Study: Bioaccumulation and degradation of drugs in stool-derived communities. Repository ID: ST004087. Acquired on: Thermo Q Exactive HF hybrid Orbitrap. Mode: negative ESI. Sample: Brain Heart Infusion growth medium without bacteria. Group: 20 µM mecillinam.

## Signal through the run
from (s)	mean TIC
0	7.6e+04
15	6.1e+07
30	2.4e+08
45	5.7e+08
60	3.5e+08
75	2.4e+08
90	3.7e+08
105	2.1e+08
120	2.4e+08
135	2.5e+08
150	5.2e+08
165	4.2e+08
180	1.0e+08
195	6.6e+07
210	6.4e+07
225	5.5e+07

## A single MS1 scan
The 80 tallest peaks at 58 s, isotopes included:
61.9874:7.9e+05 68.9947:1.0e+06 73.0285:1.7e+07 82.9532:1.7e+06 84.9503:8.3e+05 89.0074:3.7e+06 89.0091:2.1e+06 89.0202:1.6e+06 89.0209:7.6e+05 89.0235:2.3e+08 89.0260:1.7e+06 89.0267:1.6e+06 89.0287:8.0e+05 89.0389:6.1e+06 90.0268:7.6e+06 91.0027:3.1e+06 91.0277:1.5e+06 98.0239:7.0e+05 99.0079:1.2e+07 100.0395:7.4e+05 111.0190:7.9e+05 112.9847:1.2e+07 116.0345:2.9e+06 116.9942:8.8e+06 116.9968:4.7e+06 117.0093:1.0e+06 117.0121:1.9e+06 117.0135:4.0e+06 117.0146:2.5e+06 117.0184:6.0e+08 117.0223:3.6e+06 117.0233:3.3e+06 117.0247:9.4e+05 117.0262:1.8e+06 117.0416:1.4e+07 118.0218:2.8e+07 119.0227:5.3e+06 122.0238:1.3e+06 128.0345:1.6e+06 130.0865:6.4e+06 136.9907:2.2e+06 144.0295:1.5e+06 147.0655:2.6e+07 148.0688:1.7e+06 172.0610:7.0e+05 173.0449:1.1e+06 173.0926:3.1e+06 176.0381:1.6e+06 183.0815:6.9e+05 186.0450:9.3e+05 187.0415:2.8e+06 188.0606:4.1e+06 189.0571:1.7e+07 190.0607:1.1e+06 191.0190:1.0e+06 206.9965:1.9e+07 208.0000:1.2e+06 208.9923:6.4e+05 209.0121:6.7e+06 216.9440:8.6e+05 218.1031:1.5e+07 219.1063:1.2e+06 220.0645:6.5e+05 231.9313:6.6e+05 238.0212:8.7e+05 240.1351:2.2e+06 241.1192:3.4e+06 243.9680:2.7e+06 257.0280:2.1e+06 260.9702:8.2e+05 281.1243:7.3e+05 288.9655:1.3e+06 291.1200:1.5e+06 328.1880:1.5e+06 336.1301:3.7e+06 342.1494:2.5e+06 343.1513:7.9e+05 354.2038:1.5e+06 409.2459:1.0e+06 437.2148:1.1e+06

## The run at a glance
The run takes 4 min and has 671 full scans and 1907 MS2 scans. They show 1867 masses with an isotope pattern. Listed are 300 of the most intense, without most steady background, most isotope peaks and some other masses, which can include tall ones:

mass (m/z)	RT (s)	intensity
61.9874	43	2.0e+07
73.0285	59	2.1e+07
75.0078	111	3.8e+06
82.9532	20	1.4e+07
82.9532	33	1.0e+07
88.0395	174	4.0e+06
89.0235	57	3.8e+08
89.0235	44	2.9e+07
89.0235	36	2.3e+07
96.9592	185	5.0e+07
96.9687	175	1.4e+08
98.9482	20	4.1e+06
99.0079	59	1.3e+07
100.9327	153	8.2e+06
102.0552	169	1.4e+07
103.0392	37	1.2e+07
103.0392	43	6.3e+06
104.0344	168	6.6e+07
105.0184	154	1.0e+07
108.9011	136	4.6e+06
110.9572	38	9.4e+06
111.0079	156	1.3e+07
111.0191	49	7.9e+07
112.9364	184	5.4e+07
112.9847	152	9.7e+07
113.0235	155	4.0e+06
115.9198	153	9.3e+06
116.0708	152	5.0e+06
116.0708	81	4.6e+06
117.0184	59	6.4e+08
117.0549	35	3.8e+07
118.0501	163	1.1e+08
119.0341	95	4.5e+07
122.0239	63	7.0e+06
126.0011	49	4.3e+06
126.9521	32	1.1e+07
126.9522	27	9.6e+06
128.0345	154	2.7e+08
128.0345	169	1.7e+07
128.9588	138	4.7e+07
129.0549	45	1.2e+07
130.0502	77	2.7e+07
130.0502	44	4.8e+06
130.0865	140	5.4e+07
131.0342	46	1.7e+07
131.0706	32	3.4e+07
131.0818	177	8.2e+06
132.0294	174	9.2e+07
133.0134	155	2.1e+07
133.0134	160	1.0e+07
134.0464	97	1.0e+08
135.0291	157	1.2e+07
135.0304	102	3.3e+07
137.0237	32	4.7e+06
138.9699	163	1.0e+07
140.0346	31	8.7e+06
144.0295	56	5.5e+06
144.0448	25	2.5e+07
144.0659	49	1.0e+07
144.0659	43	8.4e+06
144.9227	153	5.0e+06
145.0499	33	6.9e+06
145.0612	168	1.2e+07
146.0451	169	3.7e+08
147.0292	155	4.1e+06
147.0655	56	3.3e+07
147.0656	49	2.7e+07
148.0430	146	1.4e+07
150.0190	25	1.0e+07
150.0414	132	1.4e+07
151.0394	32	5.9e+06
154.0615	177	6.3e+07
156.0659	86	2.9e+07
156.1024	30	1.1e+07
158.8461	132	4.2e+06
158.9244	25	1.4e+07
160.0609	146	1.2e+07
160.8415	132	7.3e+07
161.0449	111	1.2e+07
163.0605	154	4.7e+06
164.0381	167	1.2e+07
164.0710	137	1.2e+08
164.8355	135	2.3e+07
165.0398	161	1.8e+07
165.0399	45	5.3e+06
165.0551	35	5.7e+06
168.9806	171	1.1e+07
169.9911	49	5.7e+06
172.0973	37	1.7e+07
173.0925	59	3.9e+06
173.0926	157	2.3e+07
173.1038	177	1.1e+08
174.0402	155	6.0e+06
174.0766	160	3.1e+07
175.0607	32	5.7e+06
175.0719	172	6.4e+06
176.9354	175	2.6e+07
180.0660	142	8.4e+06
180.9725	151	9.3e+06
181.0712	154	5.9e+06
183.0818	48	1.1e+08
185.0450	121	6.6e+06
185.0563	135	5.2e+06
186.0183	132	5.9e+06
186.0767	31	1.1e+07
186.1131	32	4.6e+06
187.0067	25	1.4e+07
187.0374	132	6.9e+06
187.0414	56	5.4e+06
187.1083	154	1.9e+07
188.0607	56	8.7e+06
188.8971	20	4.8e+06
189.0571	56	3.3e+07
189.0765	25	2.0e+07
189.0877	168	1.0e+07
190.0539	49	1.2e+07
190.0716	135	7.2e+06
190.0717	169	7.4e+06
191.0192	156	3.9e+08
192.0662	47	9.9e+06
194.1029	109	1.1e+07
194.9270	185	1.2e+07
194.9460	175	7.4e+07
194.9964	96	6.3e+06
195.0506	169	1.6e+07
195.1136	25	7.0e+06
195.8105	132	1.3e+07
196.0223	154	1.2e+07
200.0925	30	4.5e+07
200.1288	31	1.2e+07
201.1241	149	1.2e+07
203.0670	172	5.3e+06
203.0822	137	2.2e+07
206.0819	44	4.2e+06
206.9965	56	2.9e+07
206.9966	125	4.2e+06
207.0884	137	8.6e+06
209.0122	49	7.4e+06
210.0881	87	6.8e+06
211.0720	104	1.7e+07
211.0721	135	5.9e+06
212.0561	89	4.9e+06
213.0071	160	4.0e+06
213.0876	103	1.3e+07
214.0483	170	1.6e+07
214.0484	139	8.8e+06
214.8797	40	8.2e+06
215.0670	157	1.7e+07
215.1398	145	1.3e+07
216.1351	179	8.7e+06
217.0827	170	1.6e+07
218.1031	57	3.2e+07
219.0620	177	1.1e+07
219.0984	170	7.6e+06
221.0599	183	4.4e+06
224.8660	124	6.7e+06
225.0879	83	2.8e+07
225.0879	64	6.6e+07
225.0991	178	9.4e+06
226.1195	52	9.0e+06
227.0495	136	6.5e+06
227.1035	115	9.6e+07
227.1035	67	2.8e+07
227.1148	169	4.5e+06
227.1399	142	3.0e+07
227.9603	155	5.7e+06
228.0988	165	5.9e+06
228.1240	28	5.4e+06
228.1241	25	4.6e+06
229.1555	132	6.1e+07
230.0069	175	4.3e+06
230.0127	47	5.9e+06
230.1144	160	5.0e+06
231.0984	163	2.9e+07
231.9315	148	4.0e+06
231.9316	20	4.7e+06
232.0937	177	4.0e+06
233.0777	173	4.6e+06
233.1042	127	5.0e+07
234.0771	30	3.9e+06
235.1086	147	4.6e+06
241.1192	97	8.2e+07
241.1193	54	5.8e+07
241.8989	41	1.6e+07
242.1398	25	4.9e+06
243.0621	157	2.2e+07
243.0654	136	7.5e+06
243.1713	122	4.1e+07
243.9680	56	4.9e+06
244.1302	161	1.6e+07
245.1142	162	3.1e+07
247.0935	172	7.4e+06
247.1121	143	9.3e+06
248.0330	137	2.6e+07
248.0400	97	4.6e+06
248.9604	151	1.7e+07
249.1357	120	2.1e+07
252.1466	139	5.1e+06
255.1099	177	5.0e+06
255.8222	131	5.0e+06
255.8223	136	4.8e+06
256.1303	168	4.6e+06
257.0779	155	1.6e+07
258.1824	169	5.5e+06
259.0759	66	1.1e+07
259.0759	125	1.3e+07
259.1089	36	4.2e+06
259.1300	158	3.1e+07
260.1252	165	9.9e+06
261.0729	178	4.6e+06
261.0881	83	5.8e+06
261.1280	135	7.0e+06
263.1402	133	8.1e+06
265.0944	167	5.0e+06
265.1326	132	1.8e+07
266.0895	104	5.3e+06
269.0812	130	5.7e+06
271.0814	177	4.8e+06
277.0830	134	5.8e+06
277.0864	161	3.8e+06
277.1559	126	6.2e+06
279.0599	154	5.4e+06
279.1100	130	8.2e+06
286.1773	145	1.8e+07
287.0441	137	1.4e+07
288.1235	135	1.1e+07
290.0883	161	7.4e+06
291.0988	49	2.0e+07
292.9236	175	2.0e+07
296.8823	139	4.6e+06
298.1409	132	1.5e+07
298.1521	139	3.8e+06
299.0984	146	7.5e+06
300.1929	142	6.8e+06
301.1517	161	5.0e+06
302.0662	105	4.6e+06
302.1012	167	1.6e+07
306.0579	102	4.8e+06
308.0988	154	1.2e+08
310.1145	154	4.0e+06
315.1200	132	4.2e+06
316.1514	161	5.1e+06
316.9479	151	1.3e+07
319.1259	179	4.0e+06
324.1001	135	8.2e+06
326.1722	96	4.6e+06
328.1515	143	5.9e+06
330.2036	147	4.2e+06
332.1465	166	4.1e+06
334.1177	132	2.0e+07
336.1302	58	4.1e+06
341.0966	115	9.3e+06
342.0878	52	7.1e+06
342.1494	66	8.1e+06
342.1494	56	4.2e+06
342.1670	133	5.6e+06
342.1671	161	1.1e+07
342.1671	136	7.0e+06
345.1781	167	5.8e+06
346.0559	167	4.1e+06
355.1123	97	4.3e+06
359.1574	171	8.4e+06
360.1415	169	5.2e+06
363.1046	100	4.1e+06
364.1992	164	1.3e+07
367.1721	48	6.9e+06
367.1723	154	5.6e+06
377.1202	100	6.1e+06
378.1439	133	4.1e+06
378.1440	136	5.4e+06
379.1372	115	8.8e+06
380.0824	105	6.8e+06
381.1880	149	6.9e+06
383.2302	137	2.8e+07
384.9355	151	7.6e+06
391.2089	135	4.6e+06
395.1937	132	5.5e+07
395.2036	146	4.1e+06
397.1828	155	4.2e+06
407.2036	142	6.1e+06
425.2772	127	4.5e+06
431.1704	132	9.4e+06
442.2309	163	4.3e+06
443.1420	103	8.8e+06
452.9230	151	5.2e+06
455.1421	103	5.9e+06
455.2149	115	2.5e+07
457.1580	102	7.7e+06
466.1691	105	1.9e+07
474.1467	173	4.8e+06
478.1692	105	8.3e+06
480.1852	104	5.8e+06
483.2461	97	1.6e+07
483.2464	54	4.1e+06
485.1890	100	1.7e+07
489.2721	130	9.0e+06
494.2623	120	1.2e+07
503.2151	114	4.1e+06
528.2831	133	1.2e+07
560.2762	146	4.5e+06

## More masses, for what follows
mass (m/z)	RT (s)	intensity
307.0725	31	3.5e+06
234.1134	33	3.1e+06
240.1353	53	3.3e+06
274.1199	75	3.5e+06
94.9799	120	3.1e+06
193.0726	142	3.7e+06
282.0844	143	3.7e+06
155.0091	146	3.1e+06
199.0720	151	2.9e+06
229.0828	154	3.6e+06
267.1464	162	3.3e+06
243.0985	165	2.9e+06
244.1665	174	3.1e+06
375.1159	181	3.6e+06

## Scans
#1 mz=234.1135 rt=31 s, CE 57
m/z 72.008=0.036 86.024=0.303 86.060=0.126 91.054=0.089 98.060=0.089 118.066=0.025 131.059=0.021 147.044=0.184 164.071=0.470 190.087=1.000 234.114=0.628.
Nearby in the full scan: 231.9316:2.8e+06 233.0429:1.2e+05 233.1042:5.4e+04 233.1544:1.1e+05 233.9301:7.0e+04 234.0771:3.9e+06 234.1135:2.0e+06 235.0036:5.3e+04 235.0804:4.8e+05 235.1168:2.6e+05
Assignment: Likely Phe-C4:0, CCCC(=O)NC(Cc1ccccc1)C(=O)O (C13H17NO3, [M-H]-). Likely class: Carboxylic acids and derivatives. The spectrum may be mixed.
Candidates for C13H17NO3 [M-H]-, with the chance of each: Phe-C4:0, CCCC(=O)NC(Cc1ccccc1)C(=O)O (77%); 2-(2-methylpropanoylamino)-3-phenylpropanoic acid, CC(C)C(=O)NC(Cc1ccccc1)C(=O)O (10%); something else (13%)
Peak formulas, by exact mass: 234.114 = C13H16NO3- precursor; 190.087 = C11H12NO2- (C2H4O lost); 164.071 = C9H10NO2- (C4H6O lost); 147.044 = C9H7O2- (C4H9NO lost); 98.060 = C5H8NO-; 91.054 = C7H7-; 86.060 = C4H8NO-; 86.024 = C3H4NO2-

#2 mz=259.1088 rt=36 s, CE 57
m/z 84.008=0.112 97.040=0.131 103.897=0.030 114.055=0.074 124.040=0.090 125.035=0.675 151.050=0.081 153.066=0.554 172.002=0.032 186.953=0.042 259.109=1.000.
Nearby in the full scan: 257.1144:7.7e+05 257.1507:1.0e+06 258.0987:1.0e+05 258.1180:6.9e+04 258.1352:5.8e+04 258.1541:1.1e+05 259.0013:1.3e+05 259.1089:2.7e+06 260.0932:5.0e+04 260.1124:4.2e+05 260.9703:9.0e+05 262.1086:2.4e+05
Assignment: Level 2: cyclo(tyrosyl-prolyl) | C14H16N2O3 | [M-H]- | O=C1C(Cc2ccc(O)cc2)N=C(O)C2CCCN12. (Carboxylic acids and derivatives).
Peak formulas, by exact mass: 259.109 = C14H15N2O3- precursor; 153.066 = C7H9N2O2-; 125.035 = C5H5N2O2-; 124.040 = C6H6NO2-; 97.040 = C4H5N2O-; 84.008 = C3H2NO2-

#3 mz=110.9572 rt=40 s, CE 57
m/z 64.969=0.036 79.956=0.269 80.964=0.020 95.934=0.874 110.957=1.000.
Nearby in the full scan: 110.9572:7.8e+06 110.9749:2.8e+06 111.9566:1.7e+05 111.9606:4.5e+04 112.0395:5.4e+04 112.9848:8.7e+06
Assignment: Tentatively (sulfanylsulfonyl)methane, CS(=O)(=O)S (CH4O2S2, [M-H]-). Likely class: Sulfonyls.
Candidates for CH4O2S2 [M-H]-, with the chance of each: (sulfanylsulfonyl)methane, CS(=O)(=O)S (53%); sulfinosulfanylmethane, CSS(=O)O (14%); something else (33%)
Peak formulas, by exact mass: 110.957 = CH3O2S2- precursor; 64.969 = HO2S- (CH2S lost)

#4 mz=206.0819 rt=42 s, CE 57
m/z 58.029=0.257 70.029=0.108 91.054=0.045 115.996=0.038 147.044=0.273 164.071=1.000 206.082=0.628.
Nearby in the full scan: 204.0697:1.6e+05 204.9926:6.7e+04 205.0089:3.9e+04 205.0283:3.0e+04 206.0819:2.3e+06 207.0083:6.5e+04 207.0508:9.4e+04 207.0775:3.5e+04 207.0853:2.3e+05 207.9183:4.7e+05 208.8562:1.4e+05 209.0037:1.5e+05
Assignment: Neutral formula C11H13NO3 ([M-H]-); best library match N-acetylphenylalanine, SMILES CC(=O)NC(Cc1ccccc1)C(=O)O. Belongs to Organic acids and derivatives / Carboxylic acids and derivatives.
Peak formulas, by exact mass: 206.082 = C11H12NO3- precursor; 164.071 = C9H10NO2- (C2H2O lost); 147.044 = C9H7O2- (C2H5NO lost); 91.054 = C7H7-; 70.029 = C3H4NO-; 58.029 = C2H4NO-

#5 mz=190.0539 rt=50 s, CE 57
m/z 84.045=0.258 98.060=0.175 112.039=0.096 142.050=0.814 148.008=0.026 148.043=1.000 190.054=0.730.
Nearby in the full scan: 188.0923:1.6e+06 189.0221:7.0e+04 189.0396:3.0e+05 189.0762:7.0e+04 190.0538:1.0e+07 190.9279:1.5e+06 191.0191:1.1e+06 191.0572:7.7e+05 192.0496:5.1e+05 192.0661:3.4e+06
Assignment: C7H13NO3S, seen as [M-H]-. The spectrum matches N-acetyl-dl-methionine, C(CCSC)(N=C(C)O)C(=O)O (MSI level 2). (Organic acids and derivatives > Carboxylic acids and derivatives).
Peak formulas, by exact mass: 190.054 = C7H12NO3S- precursor; 148.043 = C5H10NO2S- (C2H2O lost); 142.050 = C6H8NO3- (CH4S lost); 112.039 = C5H6NO2- (C2H6OS lost); 98.060 = C5H8NO- (C2H4O2S lost); 84.045 = C4H6NO-

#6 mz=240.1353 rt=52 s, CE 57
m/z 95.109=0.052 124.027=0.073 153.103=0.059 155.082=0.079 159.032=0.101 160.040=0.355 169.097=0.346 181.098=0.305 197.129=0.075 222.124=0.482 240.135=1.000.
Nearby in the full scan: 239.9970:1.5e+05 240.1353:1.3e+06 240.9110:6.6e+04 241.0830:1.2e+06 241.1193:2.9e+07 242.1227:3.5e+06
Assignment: Tentatively CC(C)CC1NC(=O)C(CCC(N)=O)NC1=O or a related isomer (C11H19N3O3, [M-H]-). Likely class: Carboxylic acids and derivatives.
Peak formulas, by exact mass: 240.135 = C11H18N3O3- precursor; 222.124 = C11H16N3O2- (H2O lost); 197.129 = C10H17N2O2- (HNCO lost); 181.098 = C9H13N2O2- (C2H5NO lost); 169.097 = C8H13N2O2- (C3H5NO lost); 155.082 = C7H11N2O2- (C4H7NO lost); 153.103 = C8H13N2O- (C3H5NO2 lost)

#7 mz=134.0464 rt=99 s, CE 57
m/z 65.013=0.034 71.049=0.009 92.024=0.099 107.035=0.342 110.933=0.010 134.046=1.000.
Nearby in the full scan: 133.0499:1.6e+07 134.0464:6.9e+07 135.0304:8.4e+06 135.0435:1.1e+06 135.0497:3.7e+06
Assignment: Tentatively Adenine, Nc1nc[nH]c2ncnc1-2 (C5H5N5, [M-H]-). A better scan would help confirm this.
Candidates for C5H5N5 [M-H]-, with the chance of each: Adenine, Nc1nc[nH]c2ncnc1-2 (61%); something else (39%)
Peak formulas, by exact mass: 134.046 = C5H4N5- precursor; 107.035 = C4H3N4- (HCN lost); 92.024 = C4H2N3- (CH2N2 lost); 65.013 = C3HN2- (C2H3N3 lost)

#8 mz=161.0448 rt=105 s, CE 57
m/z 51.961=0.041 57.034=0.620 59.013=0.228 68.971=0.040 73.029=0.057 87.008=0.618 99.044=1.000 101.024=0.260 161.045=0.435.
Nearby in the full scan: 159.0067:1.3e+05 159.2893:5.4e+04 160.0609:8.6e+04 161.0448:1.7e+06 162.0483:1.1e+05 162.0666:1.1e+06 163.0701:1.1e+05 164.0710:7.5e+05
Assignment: Meglutol, C6H10O5, [M-H]-, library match (level 2). SMILES CC(O)(CC(=O)O)CC(=O)O. Compound class: Lipids and lipid-like molecules / Fatty Acyls.
Peak formulas, by exact mass: 161.045 = C6H9O5- precursor; 101.024 = C4H5O3- (C2H4O2 lost); 99.044 = C5H7O2- (CH2O3 lost); 73.029 = C3H5O2- (C3H4O3 lost); 59.013 = C2H3O2- acetate or sugar cross-ring ion; 57.034 = C3H5O-

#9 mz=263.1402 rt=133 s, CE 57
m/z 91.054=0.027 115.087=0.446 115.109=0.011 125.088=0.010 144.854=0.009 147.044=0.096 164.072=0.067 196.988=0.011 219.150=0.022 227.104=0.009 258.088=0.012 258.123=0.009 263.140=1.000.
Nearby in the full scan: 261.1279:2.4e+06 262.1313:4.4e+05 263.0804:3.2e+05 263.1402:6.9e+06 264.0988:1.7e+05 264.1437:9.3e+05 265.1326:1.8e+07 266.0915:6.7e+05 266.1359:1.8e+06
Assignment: Putatively Valylphenylalanine (C14H20N2O3, [M-H]-): CC(C)C(N)C(=O)NC(Cc1ccccc1)C(=O)O. Belongs to Carboxylic acids and derivatives.
Peak formulas, by exact mass: 263.140 = C14H19N2O3- precursor; 219.150 = C13H19N2O- (CO2 lost); 164.072 = C9H10NO2- (C5H9NO lost); 147.044 = C9H7O2-; 115.087 = C5H11N2O-; 91.054 = C7H7-

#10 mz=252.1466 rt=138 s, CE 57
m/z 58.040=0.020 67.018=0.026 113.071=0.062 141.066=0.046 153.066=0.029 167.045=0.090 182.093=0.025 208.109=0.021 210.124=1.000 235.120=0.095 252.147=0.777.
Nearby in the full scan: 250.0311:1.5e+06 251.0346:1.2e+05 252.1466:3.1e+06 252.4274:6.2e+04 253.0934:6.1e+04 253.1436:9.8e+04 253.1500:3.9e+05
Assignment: Tentatively Verpacamide A, NC(N)=NCCCC1NC(=O)C2CCCN2C1=O or a related isomer (C11H19N5O2, [M-H]-). Likely class: Carboxylic acids and derivatives.
Peak formulas, by exact mass: 252.147 = C11H18N5O2- precursor; 235.120 = C11H15N4O2- (NH3 lost); 210.124 = C10H16N3O2- (CH2N2 lost); 141.066 = C6H9N2O2-; 113.071 = C5H9N2O-

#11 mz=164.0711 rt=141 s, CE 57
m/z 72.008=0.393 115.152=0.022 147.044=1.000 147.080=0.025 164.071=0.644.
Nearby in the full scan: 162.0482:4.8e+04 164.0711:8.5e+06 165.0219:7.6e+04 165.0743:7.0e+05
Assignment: Best structure, with high confidence: Phenylalanine, NC(Cc1ccccc1)C(=O)O (C9H11NO2, [M-H]-). Likely class: Carboxylic acids and derivatives.
Candidates for C9H11NO2 [M-H]-, with the chance of each: Phenylalanine, NC(Cc1ccccc1)C(=O)O (97%); something else (3%)
Peak formulas, by exact mass: 164.071 = C9H10NO2- precursor; 147.044 = C9H7O2- (NH3 lost); 72.008 = C2H2NO2- (C7H8 lost)

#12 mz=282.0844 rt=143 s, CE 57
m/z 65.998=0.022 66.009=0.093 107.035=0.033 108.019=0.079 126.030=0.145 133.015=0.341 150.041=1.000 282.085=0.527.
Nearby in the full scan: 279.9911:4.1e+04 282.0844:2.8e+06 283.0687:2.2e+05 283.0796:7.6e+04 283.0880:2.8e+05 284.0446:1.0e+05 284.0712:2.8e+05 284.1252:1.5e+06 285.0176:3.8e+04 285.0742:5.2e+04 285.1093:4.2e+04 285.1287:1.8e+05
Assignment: C10H13N5O5, seen as [M-H]-. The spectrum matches Guanosine, Nc1nc(=O)c2ncn(C3OC(CO)C(O)C3O)c2[nH]1 (MSI level 2). (Nucleosides, nucleotides, and analogues / Purine nucleosides).
Peak formulas, by exact mass: 282.085 = C10H12N5O5- precursor; 150.041 = C5H4N5O-; 126.030 = C4H4N3O2-; 108.019 = C4H2N3O-

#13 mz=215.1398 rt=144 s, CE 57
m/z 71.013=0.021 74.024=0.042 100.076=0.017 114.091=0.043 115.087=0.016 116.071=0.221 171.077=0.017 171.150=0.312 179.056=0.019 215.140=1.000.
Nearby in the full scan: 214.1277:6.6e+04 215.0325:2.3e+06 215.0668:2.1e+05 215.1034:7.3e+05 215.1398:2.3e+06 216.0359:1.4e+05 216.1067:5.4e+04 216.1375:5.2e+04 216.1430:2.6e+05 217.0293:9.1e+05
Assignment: Tentatively Valylvaline, CC(C)C(N)C(=O)NC(C(=O)O)C(C)C or a related isomer (C10H20N2O3, [M-H]-). Likely class: Carboxylic acids and derivatives. The spectrum may be mixed.
Peak formulas, by exact mass: 215.140 = C10H19N2O3- precursor; 171.150 = C9H19N2O- (CO2 lost); 171.077 = C7H11N2O3- (C3H8 lost); 116.071 = C5H10NO2- (C5H9NO lost); 115.087 = C5H11N2O-; 114.091 = C6H12NO-; 100.076 = C5H10NO-; 74.024 = C2H4NO2-; 71.013 = C3H3O2-

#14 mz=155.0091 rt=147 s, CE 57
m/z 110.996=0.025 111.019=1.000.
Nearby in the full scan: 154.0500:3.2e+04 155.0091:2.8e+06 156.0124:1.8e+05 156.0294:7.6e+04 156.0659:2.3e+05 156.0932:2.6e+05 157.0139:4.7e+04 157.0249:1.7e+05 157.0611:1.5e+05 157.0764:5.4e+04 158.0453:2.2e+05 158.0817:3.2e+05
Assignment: Tentatively Orotic acid, O=C(O)c1cc(O)nc(O)n1 (C5H4N2O4, [M-H]-). Likely class: Diazines.
Candidates for C5H4N2O4 [M-H]-, with the chance of each: Orotic acid, O=C(O)c1cc(O)nc(O)n1 (56%); something else (44%)
Peak formulas, by exact mass: 111.019 = C4H3N2O2- (CO2 lost)

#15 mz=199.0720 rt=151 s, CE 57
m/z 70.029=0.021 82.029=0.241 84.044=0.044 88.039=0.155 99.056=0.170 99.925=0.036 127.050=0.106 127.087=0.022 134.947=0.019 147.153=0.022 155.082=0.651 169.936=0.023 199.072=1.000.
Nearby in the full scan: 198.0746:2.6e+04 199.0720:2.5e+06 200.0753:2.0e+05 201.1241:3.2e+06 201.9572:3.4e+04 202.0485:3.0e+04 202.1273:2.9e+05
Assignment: Likely 2-[[(2S)-5-oxopyrrolidine-2-carbonyl]amino]propanoic acid, CC(NC(=O)C1CCC(=O)N1)C(=O)O or a close isomer (C8H12N2O4, [M-H]-). Likely class: Carboxylic acids and derivatives.
Peak formulas, by exact mass: 199.072 = C8H11N2O4- precursor; 155.082 = C7H11N2O2- (CO2 lost); 127.050 = C5H7N2O2- (C3H4O2 lost); 99.056 = C4H7N2O-; 88.039 = C3H6NO2-; 84.044 = C4H6NO-; 82.029 = C4H4NO-

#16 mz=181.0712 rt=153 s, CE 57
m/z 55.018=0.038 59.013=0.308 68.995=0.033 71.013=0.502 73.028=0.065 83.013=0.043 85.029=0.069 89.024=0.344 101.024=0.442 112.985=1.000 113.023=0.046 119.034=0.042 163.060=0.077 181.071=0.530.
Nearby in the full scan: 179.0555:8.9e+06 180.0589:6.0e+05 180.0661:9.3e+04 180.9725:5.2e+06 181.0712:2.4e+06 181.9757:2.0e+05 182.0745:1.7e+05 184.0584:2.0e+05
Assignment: Likely Mannitol, OCC(O)C(O)C(O)C(O)CO or a close isomer (C6H14O6, [M-H]-). Likely class: Organooxygen compounds. The spectrum may be mixed.
Peak formulas, by exact mass: 181.071 = C6H13O6- precursor; 163.060 = C6H11O5- (H2O lost); 119.034 = C4H7O4- (C2H6O2 lost); 113.023 = C5H5O3-; 101.024 = C4H5O3-; 89.024 = C3H5O3- (C3H8O3 lost); 85.029 = C4H5O2-; 83.013 = C4H3O2-; 73.028 = C3H5O2-; 71.013 = C3H3O2-; 59.013 = C2H3O2-

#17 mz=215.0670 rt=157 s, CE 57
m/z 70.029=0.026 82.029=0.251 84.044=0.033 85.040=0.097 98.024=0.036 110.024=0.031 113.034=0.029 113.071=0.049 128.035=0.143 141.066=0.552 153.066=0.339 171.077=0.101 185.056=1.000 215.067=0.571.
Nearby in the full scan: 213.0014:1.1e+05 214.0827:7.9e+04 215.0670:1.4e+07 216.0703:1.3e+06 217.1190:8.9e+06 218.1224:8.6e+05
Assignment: Likely O=C1CCC(C(=O)NC(CO)C(=O)O)N1 or a close isomer (C8H12N2O5, [M-H]-). Likely class: Carboxylic acids and derivatives.
Peak formulas, by exact mass: 215.067 = C8H11N2O5- precursor; 185.056 = C7H9N2O4- (CH2O lost); 171.077 = C7H11N2O3- (CO2 lost); 153.066 = C7H9N2O2- (CH2O3 lost); 141.066 = C6H9N2O2- (C2H2O3 lost); 128.035 = C5H6NO3- (C3H5NO2 lost); 113.071 = C5H9N2O-; 85.040 = C3H5N2O-; 82.029 = C4H4NO-

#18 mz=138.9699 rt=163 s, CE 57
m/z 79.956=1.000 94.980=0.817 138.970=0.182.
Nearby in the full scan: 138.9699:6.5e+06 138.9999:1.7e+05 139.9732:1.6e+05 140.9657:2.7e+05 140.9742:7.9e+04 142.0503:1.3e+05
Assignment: Likely Sulfoacetic acid, O=C(O)CS(=O)(=O)O (C2H4O5S, [M-H]-). Likely class: Organic sulfonic acids and derivatives.
Candidates for C2H4O5S [M-H]-, with the chance of each: Sulfoacetic acid, O=C(O)CS(=O)(=O)O (80%); something else (20%)
Peak formulas, by exact mass: 138.970 = C2H3O5S- precursor; 94.980 = CH3O3S- (CO2 lost)

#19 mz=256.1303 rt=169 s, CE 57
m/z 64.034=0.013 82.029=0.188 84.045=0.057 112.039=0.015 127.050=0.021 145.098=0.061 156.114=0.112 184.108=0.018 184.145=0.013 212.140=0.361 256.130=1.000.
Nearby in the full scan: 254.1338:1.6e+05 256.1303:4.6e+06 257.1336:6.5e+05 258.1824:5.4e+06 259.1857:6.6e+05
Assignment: Likely PyroGlu-Lys, NCCCCC(NC(=O)C1CCC(=O)N1)C(=O)O or a close isomer (C11H19N3O4, [M-H]-). Likely class: Carboxylic acids and derivatives.
Peak formulas, by exact mass: 256.130 = C11H18N3O4- precursor; 212.140 = C10H18N3O2- (CO2 lost); 184.108 = C8H14N3O2- (C3H4O2 lost); 156.114 = C7H14N3O-; 145.098 = C6H13N2O2-; 127.050 = C5H7N2O2-; 112.039 = C5H6NO2-; 84.045 = C4H6NO-; 82.029 = C4H4NO-

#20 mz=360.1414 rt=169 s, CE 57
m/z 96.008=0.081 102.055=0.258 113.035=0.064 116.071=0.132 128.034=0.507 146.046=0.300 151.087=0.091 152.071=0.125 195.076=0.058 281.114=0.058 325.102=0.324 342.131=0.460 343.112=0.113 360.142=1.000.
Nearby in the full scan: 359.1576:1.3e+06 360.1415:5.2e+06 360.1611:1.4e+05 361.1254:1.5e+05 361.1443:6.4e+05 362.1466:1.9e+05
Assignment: Tentatively Asp-Val-Glu, CC(C)C(NC(=O)C(N)CC(=O)O)C(=O)NC(CCC(=O)O)C(=O)O or a related isomer (C14H23N3O8, [M-H]-). Likely class: Polypeptides.
Peak formulas, by exact mass: 360.142 = C14H22N3O8- precursor; 343.112 = C14H19N2O8- (NH3 lost); 342.131 = C14H20N3O7- (H2O lost); 325.102 = C14H17N2O7- (H2O + NH3 lost); 281.114 = C13H17N2O5- (CH5NO3 lost); 195.076 = C9H11N2O3-; 152.071 = C8H10NO2-; 151.087 = C8H11N2O-; 146.046 = C5H8NO4-; 128.034 = C5H6NO3-; 116.071 = C5H10NO2-; 113.035 = C4H5N2O2-; 102.055 = C4H8NO2-; 96.008 = C4H2NO2-

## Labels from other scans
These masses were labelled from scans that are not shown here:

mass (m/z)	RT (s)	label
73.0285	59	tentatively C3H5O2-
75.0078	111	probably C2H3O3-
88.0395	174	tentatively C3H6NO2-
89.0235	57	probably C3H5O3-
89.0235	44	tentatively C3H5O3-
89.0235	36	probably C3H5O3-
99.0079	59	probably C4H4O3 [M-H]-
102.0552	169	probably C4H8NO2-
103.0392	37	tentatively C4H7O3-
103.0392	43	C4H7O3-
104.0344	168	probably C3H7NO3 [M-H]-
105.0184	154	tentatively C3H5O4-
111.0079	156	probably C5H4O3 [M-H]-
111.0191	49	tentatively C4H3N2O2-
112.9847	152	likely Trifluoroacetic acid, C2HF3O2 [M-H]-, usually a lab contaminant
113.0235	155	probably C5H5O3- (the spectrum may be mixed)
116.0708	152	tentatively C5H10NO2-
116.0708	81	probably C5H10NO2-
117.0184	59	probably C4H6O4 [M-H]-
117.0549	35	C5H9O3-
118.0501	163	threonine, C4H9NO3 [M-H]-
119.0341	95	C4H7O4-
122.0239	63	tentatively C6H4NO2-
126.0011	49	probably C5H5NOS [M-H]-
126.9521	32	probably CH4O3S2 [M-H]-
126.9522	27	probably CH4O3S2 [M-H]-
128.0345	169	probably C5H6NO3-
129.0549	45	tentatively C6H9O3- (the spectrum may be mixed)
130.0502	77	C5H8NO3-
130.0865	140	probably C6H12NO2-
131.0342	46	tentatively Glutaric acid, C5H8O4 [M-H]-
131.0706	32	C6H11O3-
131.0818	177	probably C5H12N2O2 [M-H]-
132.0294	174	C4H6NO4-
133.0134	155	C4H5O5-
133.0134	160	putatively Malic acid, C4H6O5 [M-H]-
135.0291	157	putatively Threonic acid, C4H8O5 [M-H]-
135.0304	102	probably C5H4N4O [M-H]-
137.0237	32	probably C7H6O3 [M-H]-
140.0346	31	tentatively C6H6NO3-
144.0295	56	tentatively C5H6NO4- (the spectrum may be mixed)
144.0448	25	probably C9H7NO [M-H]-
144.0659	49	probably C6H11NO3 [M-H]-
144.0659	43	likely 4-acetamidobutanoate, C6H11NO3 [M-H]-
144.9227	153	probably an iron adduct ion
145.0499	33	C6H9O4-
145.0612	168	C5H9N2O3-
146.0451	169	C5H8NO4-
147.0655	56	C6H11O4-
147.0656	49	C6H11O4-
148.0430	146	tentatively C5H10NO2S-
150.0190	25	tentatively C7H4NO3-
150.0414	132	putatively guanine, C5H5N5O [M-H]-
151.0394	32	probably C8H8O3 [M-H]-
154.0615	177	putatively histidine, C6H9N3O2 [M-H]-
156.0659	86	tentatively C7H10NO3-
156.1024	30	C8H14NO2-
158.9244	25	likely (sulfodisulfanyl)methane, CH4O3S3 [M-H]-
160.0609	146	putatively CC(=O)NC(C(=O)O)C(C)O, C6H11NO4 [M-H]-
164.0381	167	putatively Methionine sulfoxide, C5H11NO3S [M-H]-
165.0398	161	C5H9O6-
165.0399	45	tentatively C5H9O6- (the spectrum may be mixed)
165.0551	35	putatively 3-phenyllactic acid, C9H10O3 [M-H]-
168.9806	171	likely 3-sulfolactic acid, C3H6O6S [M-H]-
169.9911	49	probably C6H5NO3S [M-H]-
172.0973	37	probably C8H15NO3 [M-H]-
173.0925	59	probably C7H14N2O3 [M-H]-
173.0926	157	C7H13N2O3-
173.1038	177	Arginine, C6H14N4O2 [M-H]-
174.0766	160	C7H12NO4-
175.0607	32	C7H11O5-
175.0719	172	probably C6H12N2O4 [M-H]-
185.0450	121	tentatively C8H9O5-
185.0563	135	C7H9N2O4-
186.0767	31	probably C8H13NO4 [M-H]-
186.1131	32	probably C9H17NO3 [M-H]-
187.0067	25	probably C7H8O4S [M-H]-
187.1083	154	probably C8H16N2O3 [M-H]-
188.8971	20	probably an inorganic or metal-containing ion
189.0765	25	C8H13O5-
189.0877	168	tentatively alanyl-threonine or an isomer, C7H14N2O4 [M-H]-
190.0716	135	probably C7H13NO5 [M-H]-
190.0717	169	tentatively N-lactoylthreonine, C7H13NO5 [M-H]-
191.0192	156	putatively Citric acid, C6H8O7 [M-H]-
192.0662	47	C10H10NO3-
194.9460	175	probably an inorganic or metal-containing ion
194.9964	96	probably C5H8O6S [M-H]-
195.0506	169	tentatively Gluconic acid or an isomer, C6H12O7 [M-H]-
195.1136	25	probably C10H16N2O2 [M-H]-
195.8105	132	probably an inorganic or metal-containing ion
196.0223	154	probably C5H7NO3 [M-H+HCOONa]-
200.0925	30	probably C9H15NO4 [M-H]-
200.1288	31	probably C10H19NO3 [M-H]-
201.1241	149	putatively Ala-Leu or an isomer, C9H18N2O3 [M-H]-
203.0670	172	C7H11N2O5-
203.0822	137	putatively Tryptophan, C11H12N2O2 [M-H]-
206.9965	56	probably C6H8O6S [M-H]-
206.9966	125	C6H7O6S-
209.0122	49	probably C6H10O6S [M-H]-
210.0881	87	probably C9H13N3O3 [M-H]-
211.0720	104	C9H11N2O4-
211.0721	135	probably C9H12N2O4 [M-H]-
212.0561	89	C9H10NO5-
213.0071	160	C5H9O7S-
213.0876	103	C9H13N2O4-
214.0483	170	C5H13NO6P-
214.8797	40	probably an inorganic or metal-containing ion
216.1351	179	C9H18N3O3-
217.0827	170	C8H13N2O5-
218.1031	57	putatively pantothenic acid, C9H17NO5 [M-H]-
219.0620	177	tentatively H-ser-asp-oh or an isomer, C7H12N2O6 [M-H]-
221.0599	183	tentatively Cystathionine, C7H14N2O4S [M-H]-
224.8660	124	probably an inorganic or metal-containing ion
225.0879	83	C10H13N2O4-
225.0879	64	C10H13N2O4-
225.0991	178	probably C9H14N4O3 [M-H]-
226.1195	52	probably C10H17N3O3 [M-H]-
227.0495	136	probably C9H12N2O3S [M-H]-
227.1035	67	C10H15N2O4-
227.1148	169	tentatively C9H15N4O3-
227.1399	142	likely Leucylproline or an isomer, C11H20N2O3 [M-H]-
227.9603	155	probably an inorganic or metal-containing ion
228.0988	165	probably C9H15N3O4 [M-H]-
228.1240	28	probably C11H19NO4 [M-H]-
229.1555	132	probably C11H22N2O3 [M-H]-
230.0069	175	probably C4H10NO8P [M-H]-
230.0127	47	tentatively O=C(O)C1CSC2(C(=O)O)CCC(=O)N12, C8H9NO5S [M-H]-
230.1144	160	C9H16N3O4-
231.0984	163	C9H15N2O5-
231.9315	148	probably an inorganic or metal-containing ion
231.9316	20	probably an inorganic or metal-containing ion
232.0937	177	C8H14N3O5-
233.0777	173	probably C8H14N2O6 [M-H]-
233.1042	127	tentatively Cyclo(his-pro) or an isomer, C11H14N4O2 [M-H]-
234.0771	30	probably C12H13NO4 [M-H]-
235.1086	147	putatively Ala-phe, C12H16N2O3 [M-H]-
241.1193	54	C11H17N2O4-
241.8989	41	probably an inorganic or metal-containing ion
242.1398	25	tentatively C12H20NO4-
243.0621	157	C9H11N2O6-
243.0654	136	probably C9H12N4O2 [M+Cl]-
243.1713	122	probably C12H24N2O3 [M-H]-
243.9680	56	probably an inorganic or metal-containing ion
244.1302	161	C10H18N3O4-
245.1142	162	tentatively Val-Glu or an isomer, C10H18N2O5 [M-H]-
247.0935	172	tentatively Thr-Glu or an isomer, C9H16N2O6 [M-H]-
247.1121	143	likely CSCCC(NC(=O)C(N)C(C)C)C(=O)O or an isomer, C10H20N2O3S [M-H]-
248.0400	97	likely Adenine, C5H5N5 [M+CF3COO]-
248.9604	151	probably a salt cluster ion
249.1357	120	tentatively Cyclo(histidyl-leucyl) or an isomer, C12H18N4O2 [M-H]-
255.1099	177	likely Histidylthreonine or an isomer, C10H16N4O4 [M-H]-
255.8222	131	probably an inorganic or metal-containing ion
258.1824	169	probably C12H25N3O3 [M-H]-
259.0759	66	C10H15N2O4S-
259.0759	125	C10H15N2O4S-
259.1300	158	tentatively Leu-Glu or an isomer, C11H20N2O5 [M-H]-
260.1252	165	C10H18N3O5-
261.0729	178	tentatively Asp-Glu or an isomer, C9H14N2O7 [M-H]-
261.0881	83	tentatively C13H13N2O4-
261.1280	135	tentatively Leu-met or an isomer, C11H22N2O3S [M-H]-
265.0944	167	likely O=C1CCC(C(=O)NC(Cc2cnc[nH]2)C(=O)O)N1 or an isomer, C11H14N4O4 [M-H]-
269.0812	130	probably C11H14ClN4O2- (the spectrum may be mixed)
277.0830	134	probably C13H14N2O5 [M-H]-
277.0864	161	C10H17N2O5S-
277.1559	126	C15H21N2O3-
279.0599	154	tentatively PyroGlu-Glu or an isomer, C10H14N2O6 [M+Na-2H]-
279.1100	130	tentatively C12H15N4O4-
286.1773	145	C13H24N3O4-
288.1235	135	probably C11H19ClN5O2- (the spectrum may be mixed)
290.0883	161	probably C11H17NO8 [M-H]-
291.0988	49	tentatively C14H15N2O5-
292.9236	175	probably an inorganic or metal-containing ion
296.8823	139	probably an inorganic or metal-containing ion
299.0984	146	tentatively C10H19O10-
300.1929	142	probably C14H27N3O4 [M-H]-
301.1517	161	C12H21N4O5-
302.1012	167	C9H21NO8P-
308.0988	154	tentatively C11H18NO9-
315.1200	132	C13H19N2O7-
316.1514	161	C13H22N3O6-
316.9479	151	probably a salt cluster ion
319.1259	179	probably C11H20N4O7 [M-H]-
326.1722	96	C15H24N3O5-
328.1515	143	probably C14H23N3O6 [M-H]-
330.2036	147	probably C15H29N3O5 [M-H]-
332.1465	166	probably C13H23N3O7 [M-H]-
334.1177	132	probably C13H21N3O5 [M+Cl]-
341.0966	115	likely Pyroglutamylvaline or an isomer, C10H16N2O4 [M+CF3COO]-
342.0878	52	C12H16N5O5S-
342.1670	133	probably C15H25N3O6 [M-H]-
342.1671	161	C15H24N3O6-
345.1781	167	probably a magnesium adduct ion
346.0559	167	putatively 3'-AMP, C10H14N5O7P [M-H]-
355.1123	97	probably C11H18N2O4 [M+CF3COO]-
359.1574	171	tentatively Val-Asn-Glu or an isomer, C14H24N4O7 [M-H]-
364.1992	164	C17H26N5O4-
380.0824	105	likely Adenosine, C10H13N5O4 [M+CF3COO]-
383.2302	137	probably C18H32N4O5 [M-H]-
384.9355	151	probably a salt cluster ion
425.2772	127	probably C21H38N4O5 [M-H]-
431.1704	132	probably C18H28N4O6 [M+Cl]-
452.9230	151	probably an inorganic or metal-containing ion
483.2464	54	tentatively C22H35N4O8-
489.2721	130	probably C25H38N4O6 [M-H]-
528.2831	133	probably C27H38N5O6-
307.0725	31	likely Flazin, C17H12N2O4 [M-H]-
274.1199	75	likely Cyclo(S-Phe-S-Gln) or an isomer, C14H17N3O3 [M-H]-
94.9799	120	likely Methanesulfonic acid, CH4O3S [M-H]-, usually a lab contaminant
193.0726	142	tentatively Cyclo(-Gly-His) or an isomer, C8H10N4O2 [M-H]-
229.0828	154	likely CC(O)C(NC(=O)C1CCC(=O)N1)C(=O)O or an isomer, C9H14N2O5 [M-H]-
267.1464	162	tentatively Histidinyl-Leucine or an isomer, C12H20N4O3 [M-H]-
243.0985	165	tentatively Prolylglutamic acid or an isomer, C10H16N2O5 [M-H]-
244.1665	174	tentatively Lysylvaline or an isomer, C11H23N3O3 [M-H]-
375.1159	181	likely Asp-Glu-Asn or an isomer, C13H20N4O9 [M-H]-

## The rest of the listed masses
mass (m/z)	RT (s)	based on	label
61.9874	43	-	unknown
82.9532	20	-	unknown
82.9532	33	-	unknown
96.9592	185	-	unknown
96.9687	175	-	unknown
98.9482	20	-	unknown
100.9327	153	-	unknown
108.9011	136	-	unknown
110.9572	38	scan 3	tentatively (sulfanylsulfonyl)methane, CH4O2S2 [M-H]-
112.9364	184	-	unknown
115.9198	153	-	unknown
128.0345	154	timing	probably [M-H]- of the molecule that gives 196.0223 (C5H7NO3)
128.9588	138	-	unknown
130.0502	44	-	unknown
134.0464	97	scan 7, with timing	probably [M-H]- of the molecule that gives 248.0400 (likely Adenine)
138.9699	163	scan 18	likely Sulfoacetic acid, C2H4O5S [M-H]-
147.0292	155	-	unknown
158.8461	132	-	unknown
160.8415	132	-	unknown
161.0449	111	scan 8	putatively Meglutol, C6H10O5 [M-H]-
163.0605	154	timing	probably [M-H-H2O]- of the molecule that gives 181.0712 (likely Mannitol or an isomer)
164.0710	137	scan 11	Phenylalanine, C9H11NO2 [M-H]-
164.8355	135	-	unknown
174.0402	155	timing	probably [M+HCOO]- of the molecule that gives 196.0223 (C5H7NO3)
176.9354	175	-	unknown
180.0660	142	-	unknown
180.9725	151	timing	probably [M-H+HCOONa]- of the molecule that gives 112.9847 (likely Trifluoroacetic acid), usually a lab contaminant
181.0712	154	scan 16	likely Mannitol or an isomer, C6H14O6 [M-H]- (the spectrum may be mixed)
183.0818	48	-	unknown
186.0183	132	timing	probably [M+Cl]- of the molecule that gives 150.0414 (putatively guanine)
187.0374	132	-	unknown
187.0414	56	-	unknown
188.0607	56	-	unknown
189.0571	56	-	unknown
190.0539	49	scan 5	putatively N-acetyl-dl-methionine, C7H13NO3S [M-H]-
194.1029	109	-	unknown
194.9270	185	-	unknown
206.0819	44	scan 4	putatively N-acetylphenylalanine, C11H13NO3 [M-H]-
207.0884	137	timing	probably [M-H]- of the molecule that gives 243.0654 (C9H12N4O2)
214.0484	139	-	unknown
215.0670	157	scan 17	likely O=C1CCC(C(=O)NC(CO)C(=O)O)N1 or an isomer, C8H12N2O5 [M-H]-
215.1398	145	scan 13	tentatively Valylvaline or an isomer, C10H20N2O3 [M-H]- (the spectrum may be mixed)
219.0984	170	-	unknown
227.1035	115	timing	probably [M-H]- of the molecule that gives 341.0966 (likely Pyroglutamylvaline or an isomer)
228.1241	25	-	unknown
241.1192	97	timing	probably [M-H]- of the molecule that gives 355.1123 (C11H18N2O4)
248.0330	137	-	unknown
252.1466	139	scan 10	tentatively Verpacamide A or an isomer, C11H19N5O2 [M-H]-
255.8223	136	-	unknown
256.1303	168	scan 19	likely PyroGlu-Lys or an isomer, C11H19N3O4 [M-H]-
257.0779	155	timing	probably [M-H]- of the molecule that gives 279.0599 (tentatively PyroGlu-Glu or an isomer)
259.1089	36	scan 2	putatively cyclo(tyrosyl-prolyl), C14H16N2O3 [M-H]-
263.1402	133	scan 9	putatively Valylphenylalanine, C14H20N2O3 [M-H]-
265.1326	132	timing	probably [M+Cl]- of the molecule that gives 229.1555 (C11H22N2O3)
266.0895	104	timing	probably [M-H]- of the molecule that gives 380.0824 (likely Adenosine)
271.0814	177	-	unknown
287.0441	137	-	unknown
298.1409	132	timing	probably [M-H]- of the molecule that gives 334.1177 (C13H21N3O5)
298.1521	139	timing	probably [M+HCOO]- of the molecule that gives 252.1466 (tentatively Verpacamide A or an isomer)
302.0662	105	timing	probably [M+Cl]- of the molecule that gives 380.0824 (likely Adenosine)
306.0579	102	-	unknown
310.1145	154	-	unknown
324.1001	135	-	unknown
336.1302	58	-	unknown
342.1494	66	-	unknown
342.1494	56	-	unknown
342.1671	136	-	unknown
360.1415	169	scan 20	tentatively Asp-Val-Glu or an isomer, C14H23N3O8 [M-H]-
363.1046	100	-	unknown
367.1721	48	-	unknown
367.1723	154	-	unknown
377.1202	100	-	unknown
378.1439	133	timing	probably [M+Cl]- of the molecule that gives 342.1670 (C15H25N3O6)
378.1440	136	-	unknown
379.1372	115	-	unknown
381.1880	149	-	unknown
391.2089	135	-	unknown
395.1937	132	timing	probably [M-H]- of the molecule that gives 431.1704 (C18H28N4O6)
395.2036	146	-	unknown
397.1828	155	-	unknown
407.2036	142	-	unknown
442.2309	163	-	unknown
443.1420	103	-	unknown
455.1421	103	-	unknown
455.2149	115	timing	probably [2M-H]- of the molecule that gives 341.0966 (likely Pyroglutamylvaline or an isomer)
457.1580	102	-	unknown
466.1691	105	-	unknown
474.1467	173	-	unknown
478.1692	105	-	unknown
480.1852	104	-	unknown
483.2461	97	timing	probably [2M-H]- of the molecule that gives 355.1123 (C11H18N2O4)
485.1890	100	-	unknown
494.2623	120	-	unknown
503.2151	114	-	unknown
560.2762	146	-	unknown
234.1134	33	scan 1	likely Phe-C4:0, C13H17NO3 [M-H]- (the spectrum may be mixed)
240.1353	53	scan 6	tentatively CC(C)CC1NC(=O)C(CCC(N)=O)NC1=O or an isomer, C11H19N3O3 [M-H]-
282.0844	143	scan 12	putatively Guanosine, C10H13N5O5 [M-H]-
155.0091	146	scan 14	tentatively Orotic acid, C5H4N2O4 [M-H]-
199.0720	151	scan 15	likely 2-[[(2S)-5-oxopyrrolidine-2-carbonyl]amino]propanoic acid or an isomer, C8H12N2O4 [M-H]-

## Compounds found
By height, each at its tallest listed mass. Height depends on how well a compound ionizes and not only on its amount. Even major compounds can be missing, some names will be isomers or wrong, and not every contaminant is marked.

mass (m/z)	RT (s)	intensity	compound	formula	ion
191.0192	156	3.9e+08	putatively Citric acid	C6H8O7	[M-H]-
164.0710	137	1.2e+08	Phenylalanine	C9H11NO2	[M-H]-
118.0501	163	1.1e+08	threonine	C4H9NO3	[M-H]-
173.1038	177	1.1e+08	Arginine	C6H14N4O2	[M-H]-
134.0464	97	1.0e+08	likely Adenine	C5H5N5	probably [M-H]-
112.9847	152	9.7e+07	likely Trifluoroacetic acid, usually a lab contaminant	C2HF3O2	[M-H]-
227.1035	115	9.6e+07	likely Pyroglutamylvaline or an isomer	C10H16N2O4	probably [M-H]-
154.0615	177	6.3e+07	putatively histidine	C6H9N3O2	[M-H]-
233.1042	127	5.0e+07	tentatively Cyclo(his-pro) or an isomer	C11H14N4O2	[M-H]-
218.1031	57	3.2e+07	putatively pantothenic acid	C9H17NO5	[M-H]-
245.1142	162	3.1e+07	tentatively Val-Glu or an isomer	C10H18N2O5	[M-H]-
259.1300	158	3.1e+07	tentatively Leu-Glu or an isomer	C11H20N2O5	[M-H]-
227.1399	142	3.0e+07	likely Leucylproline or an isomer	C11H20N2O3	[M-H]-
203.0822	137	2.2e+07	putatively Tryptophan	C11H12N2O2	[M-H]-
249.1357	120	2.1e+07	tentatively Cyclo(histidyl-leucyl) or an isomer	C12H18N4O2	[M-H]-
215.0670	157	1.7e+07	likely O=C1CCC(C(=O)NC(CO)C(=O)O)N1 or an isomer	C8H12N2O5	[M-H]-
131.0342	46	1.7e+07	tentatively Glutaric acid	C5H8O4	[M-H]-
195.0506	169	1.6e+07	tentatively Gluconic acid or an isomer	C6H12O7	[M-H]-
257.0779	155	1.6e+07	tentatively PyroGlu-Glu or an isomer	C10H14N2O6	probably [M-H]-
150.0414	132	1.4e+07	putatively guanine	C5H5N5O	[M-H]-
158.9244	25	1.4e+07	likely (sulfodisulfanyl)methane	CH4O3S3	[M-H]-
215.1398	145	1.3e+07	tentatively Valylvaline or an isomer (the spectrum may be mixed)	C10H20N2O3	[M-H]-
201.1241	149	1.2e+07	putatively Ala-Leu or an isomer	C9H18N2O3	[M-H]-
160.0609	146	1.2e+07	putatively CC(=O)NC(C(=O)O)C(C)O	C6H11NO4	[M-H]-
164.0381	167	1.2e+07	putatively Methionine sulfoxide	C5H11NO3S	[M-H]-
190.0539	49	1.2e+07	putatively N-acetyl-dl-methionine	C7H13NO3S	[M-H]-
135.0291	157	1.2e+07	putatively Threonic acid	C4H8O5	[M-H]-
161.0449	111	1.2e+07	putatively Meglutol	C6H10O5	[M-H]-
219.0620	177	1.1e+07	tentatively H-ser-asp-oh or an isomer	C7H12N2O6	[M-H]-
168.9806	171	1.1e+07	likely 3-sulfolactic acid	C3H6O6S	[M-H]-
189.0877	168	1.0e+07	tentatively alanyl-threonine or an isomer	C7H14N2O4	[M-H]-
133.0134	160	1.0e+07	putatively Malic acid	C4H6O5	[M-H]-
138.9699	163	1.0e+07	likely Sulfoacetic acid	C2H4O5S	[M-H]-
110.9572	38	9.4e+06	tentatively (sulfanylsulfonyl)methane	CH4O2S2	[M-H]-
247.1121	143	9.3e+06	likely CSCCC(NC(=O)C(N)C(C)C)C(=O)O or an isomer	C10H20N2O3S	[M-H]-
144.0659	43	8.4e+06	likely 4-acetamidobutanoate	C6H11NO3	[M-H]-
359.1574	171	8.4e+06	tentatively Val-Asn-Glu or an isomer	C14H24N4O7	[M-H]-
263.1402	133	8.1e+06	putatively Valylphenylalanine	C14H20N2O3	[M-H]-
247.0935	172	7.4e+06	tentatively Thr-Glu or an isomer	C9H16N2O6	[M-H]-
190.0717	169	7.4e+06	tentatively N-lactoylthreonine	C7H13NO5	[M-H]-
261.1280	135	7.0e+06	tentatively Leu-met or an isomer	C11H22N2O3S	[M-H]-
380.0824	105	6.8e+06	likely Adenosine	C10H13N5O4	[M+CF3COO]-
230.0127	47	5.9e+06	tentatively O=C(O)C1CSC2(C(=O)O)CCC(=O)N12	C8H9NO5S	[M-H]-
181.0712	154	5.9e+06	likely Mannitol or an isomer (the spectrum may be mixed)	C6H14O6	[M-H]-
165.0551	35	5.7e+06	putatively 3-phenyllactic acid	C9H10O3	[M-H]-
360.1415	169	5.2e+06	tentatively Asp-Val-Glu or an isomer	C14H23N3O8	[M-H]-
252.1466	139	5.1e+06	tentatively Verpacamide A or an isomer	C11H19N5O2	[M-H]-
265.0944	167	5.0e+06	likely O=C1CCC(C(=O)NC(Cc2cnc[nH]2)C(=O)O)N1 or an isomer	C11H14N4O4	[M-H]-
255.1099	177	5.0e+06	likely Histidylthreonine or an isomer	C10H16N4O4	[M-H]-
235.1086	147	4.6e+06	putatively Ala-phe	C12H16N2O3	[M-H]-
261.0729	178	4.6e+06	tentatively Asp-Glu or an isomer	C9H14N2O7	[M-H]-
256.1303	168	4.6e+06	likely PyroGlu-Lys or an isomer	C11H19N3O4	[M-H]-
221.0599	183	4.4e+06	tentatively Cystathionine	C7H14N2O4S	[M-H]-
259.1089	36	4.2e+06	putatively cyclo(tyrosyl-prolyl)	C14H16N2O3	[M-H]-
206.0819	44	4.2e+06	putatively N-acetylphenylalanine	C11H13NO3	[M-H]-
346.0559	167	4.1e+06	putatively 3'-AMP	C10H14N5O7P	[M-H]-
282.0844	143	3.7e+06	putatively Guanosine	C10H13N5O5	[M-H]-
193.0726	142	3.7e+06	tentatively Cyclo(-Gly-His) or an isomer	C8H10N4O2	[M-H]-
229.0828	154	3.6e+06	likely CC(O)C(NC(=O)C1CCC(=O)N1)C(=O)O or an isomer	C9H14N2O5	[M-H]-
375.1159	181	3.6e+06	likely Asp-Glu-Asn or an isomer	C13H20N4O9	[M-H]-
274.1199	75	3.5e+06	likely Cyclo(S-Phe-S-Gln) or an isomer	C14H17N3O3	[M-H]-
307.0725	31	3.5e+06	likely Flazin	C17H12N2O4	[M-H]-
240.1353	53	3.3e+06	tentatively CC(C)CC1NC(=O)C(CCC(N)=O)NC1=O or an isomer	C11H19N3O3	[M-H]-
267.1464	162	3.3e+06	tentatively Histidinyl-Leucine or an isomer	C12H20N4O3	[M-H]-
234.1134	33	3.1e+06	likely Phe-C4:0 (the spectrum may be mixed)	C13H17NO3	[M-H]-
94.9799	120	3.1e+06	likely Methanesulfonic acid, usually a lab contaminant	CH4O3S	[M-H]-
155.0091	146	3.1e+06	tentatively Orotic acid	C5H4N2O4	[M-H]-
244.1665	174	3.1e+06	tentatively Lysylvaline or an isomer	C11H23N3O3	[M-H]-
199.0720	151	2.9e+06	likely 2-[[(2S)-5-oxopyrrolidine-2-carbonyl]amino]propanoic acid or an isomer	C8H12N2O4	[M-H]-
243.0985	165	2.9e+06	tentatively Prolylglutamic acid or an isomer	C10H16N2O5	[M-H]-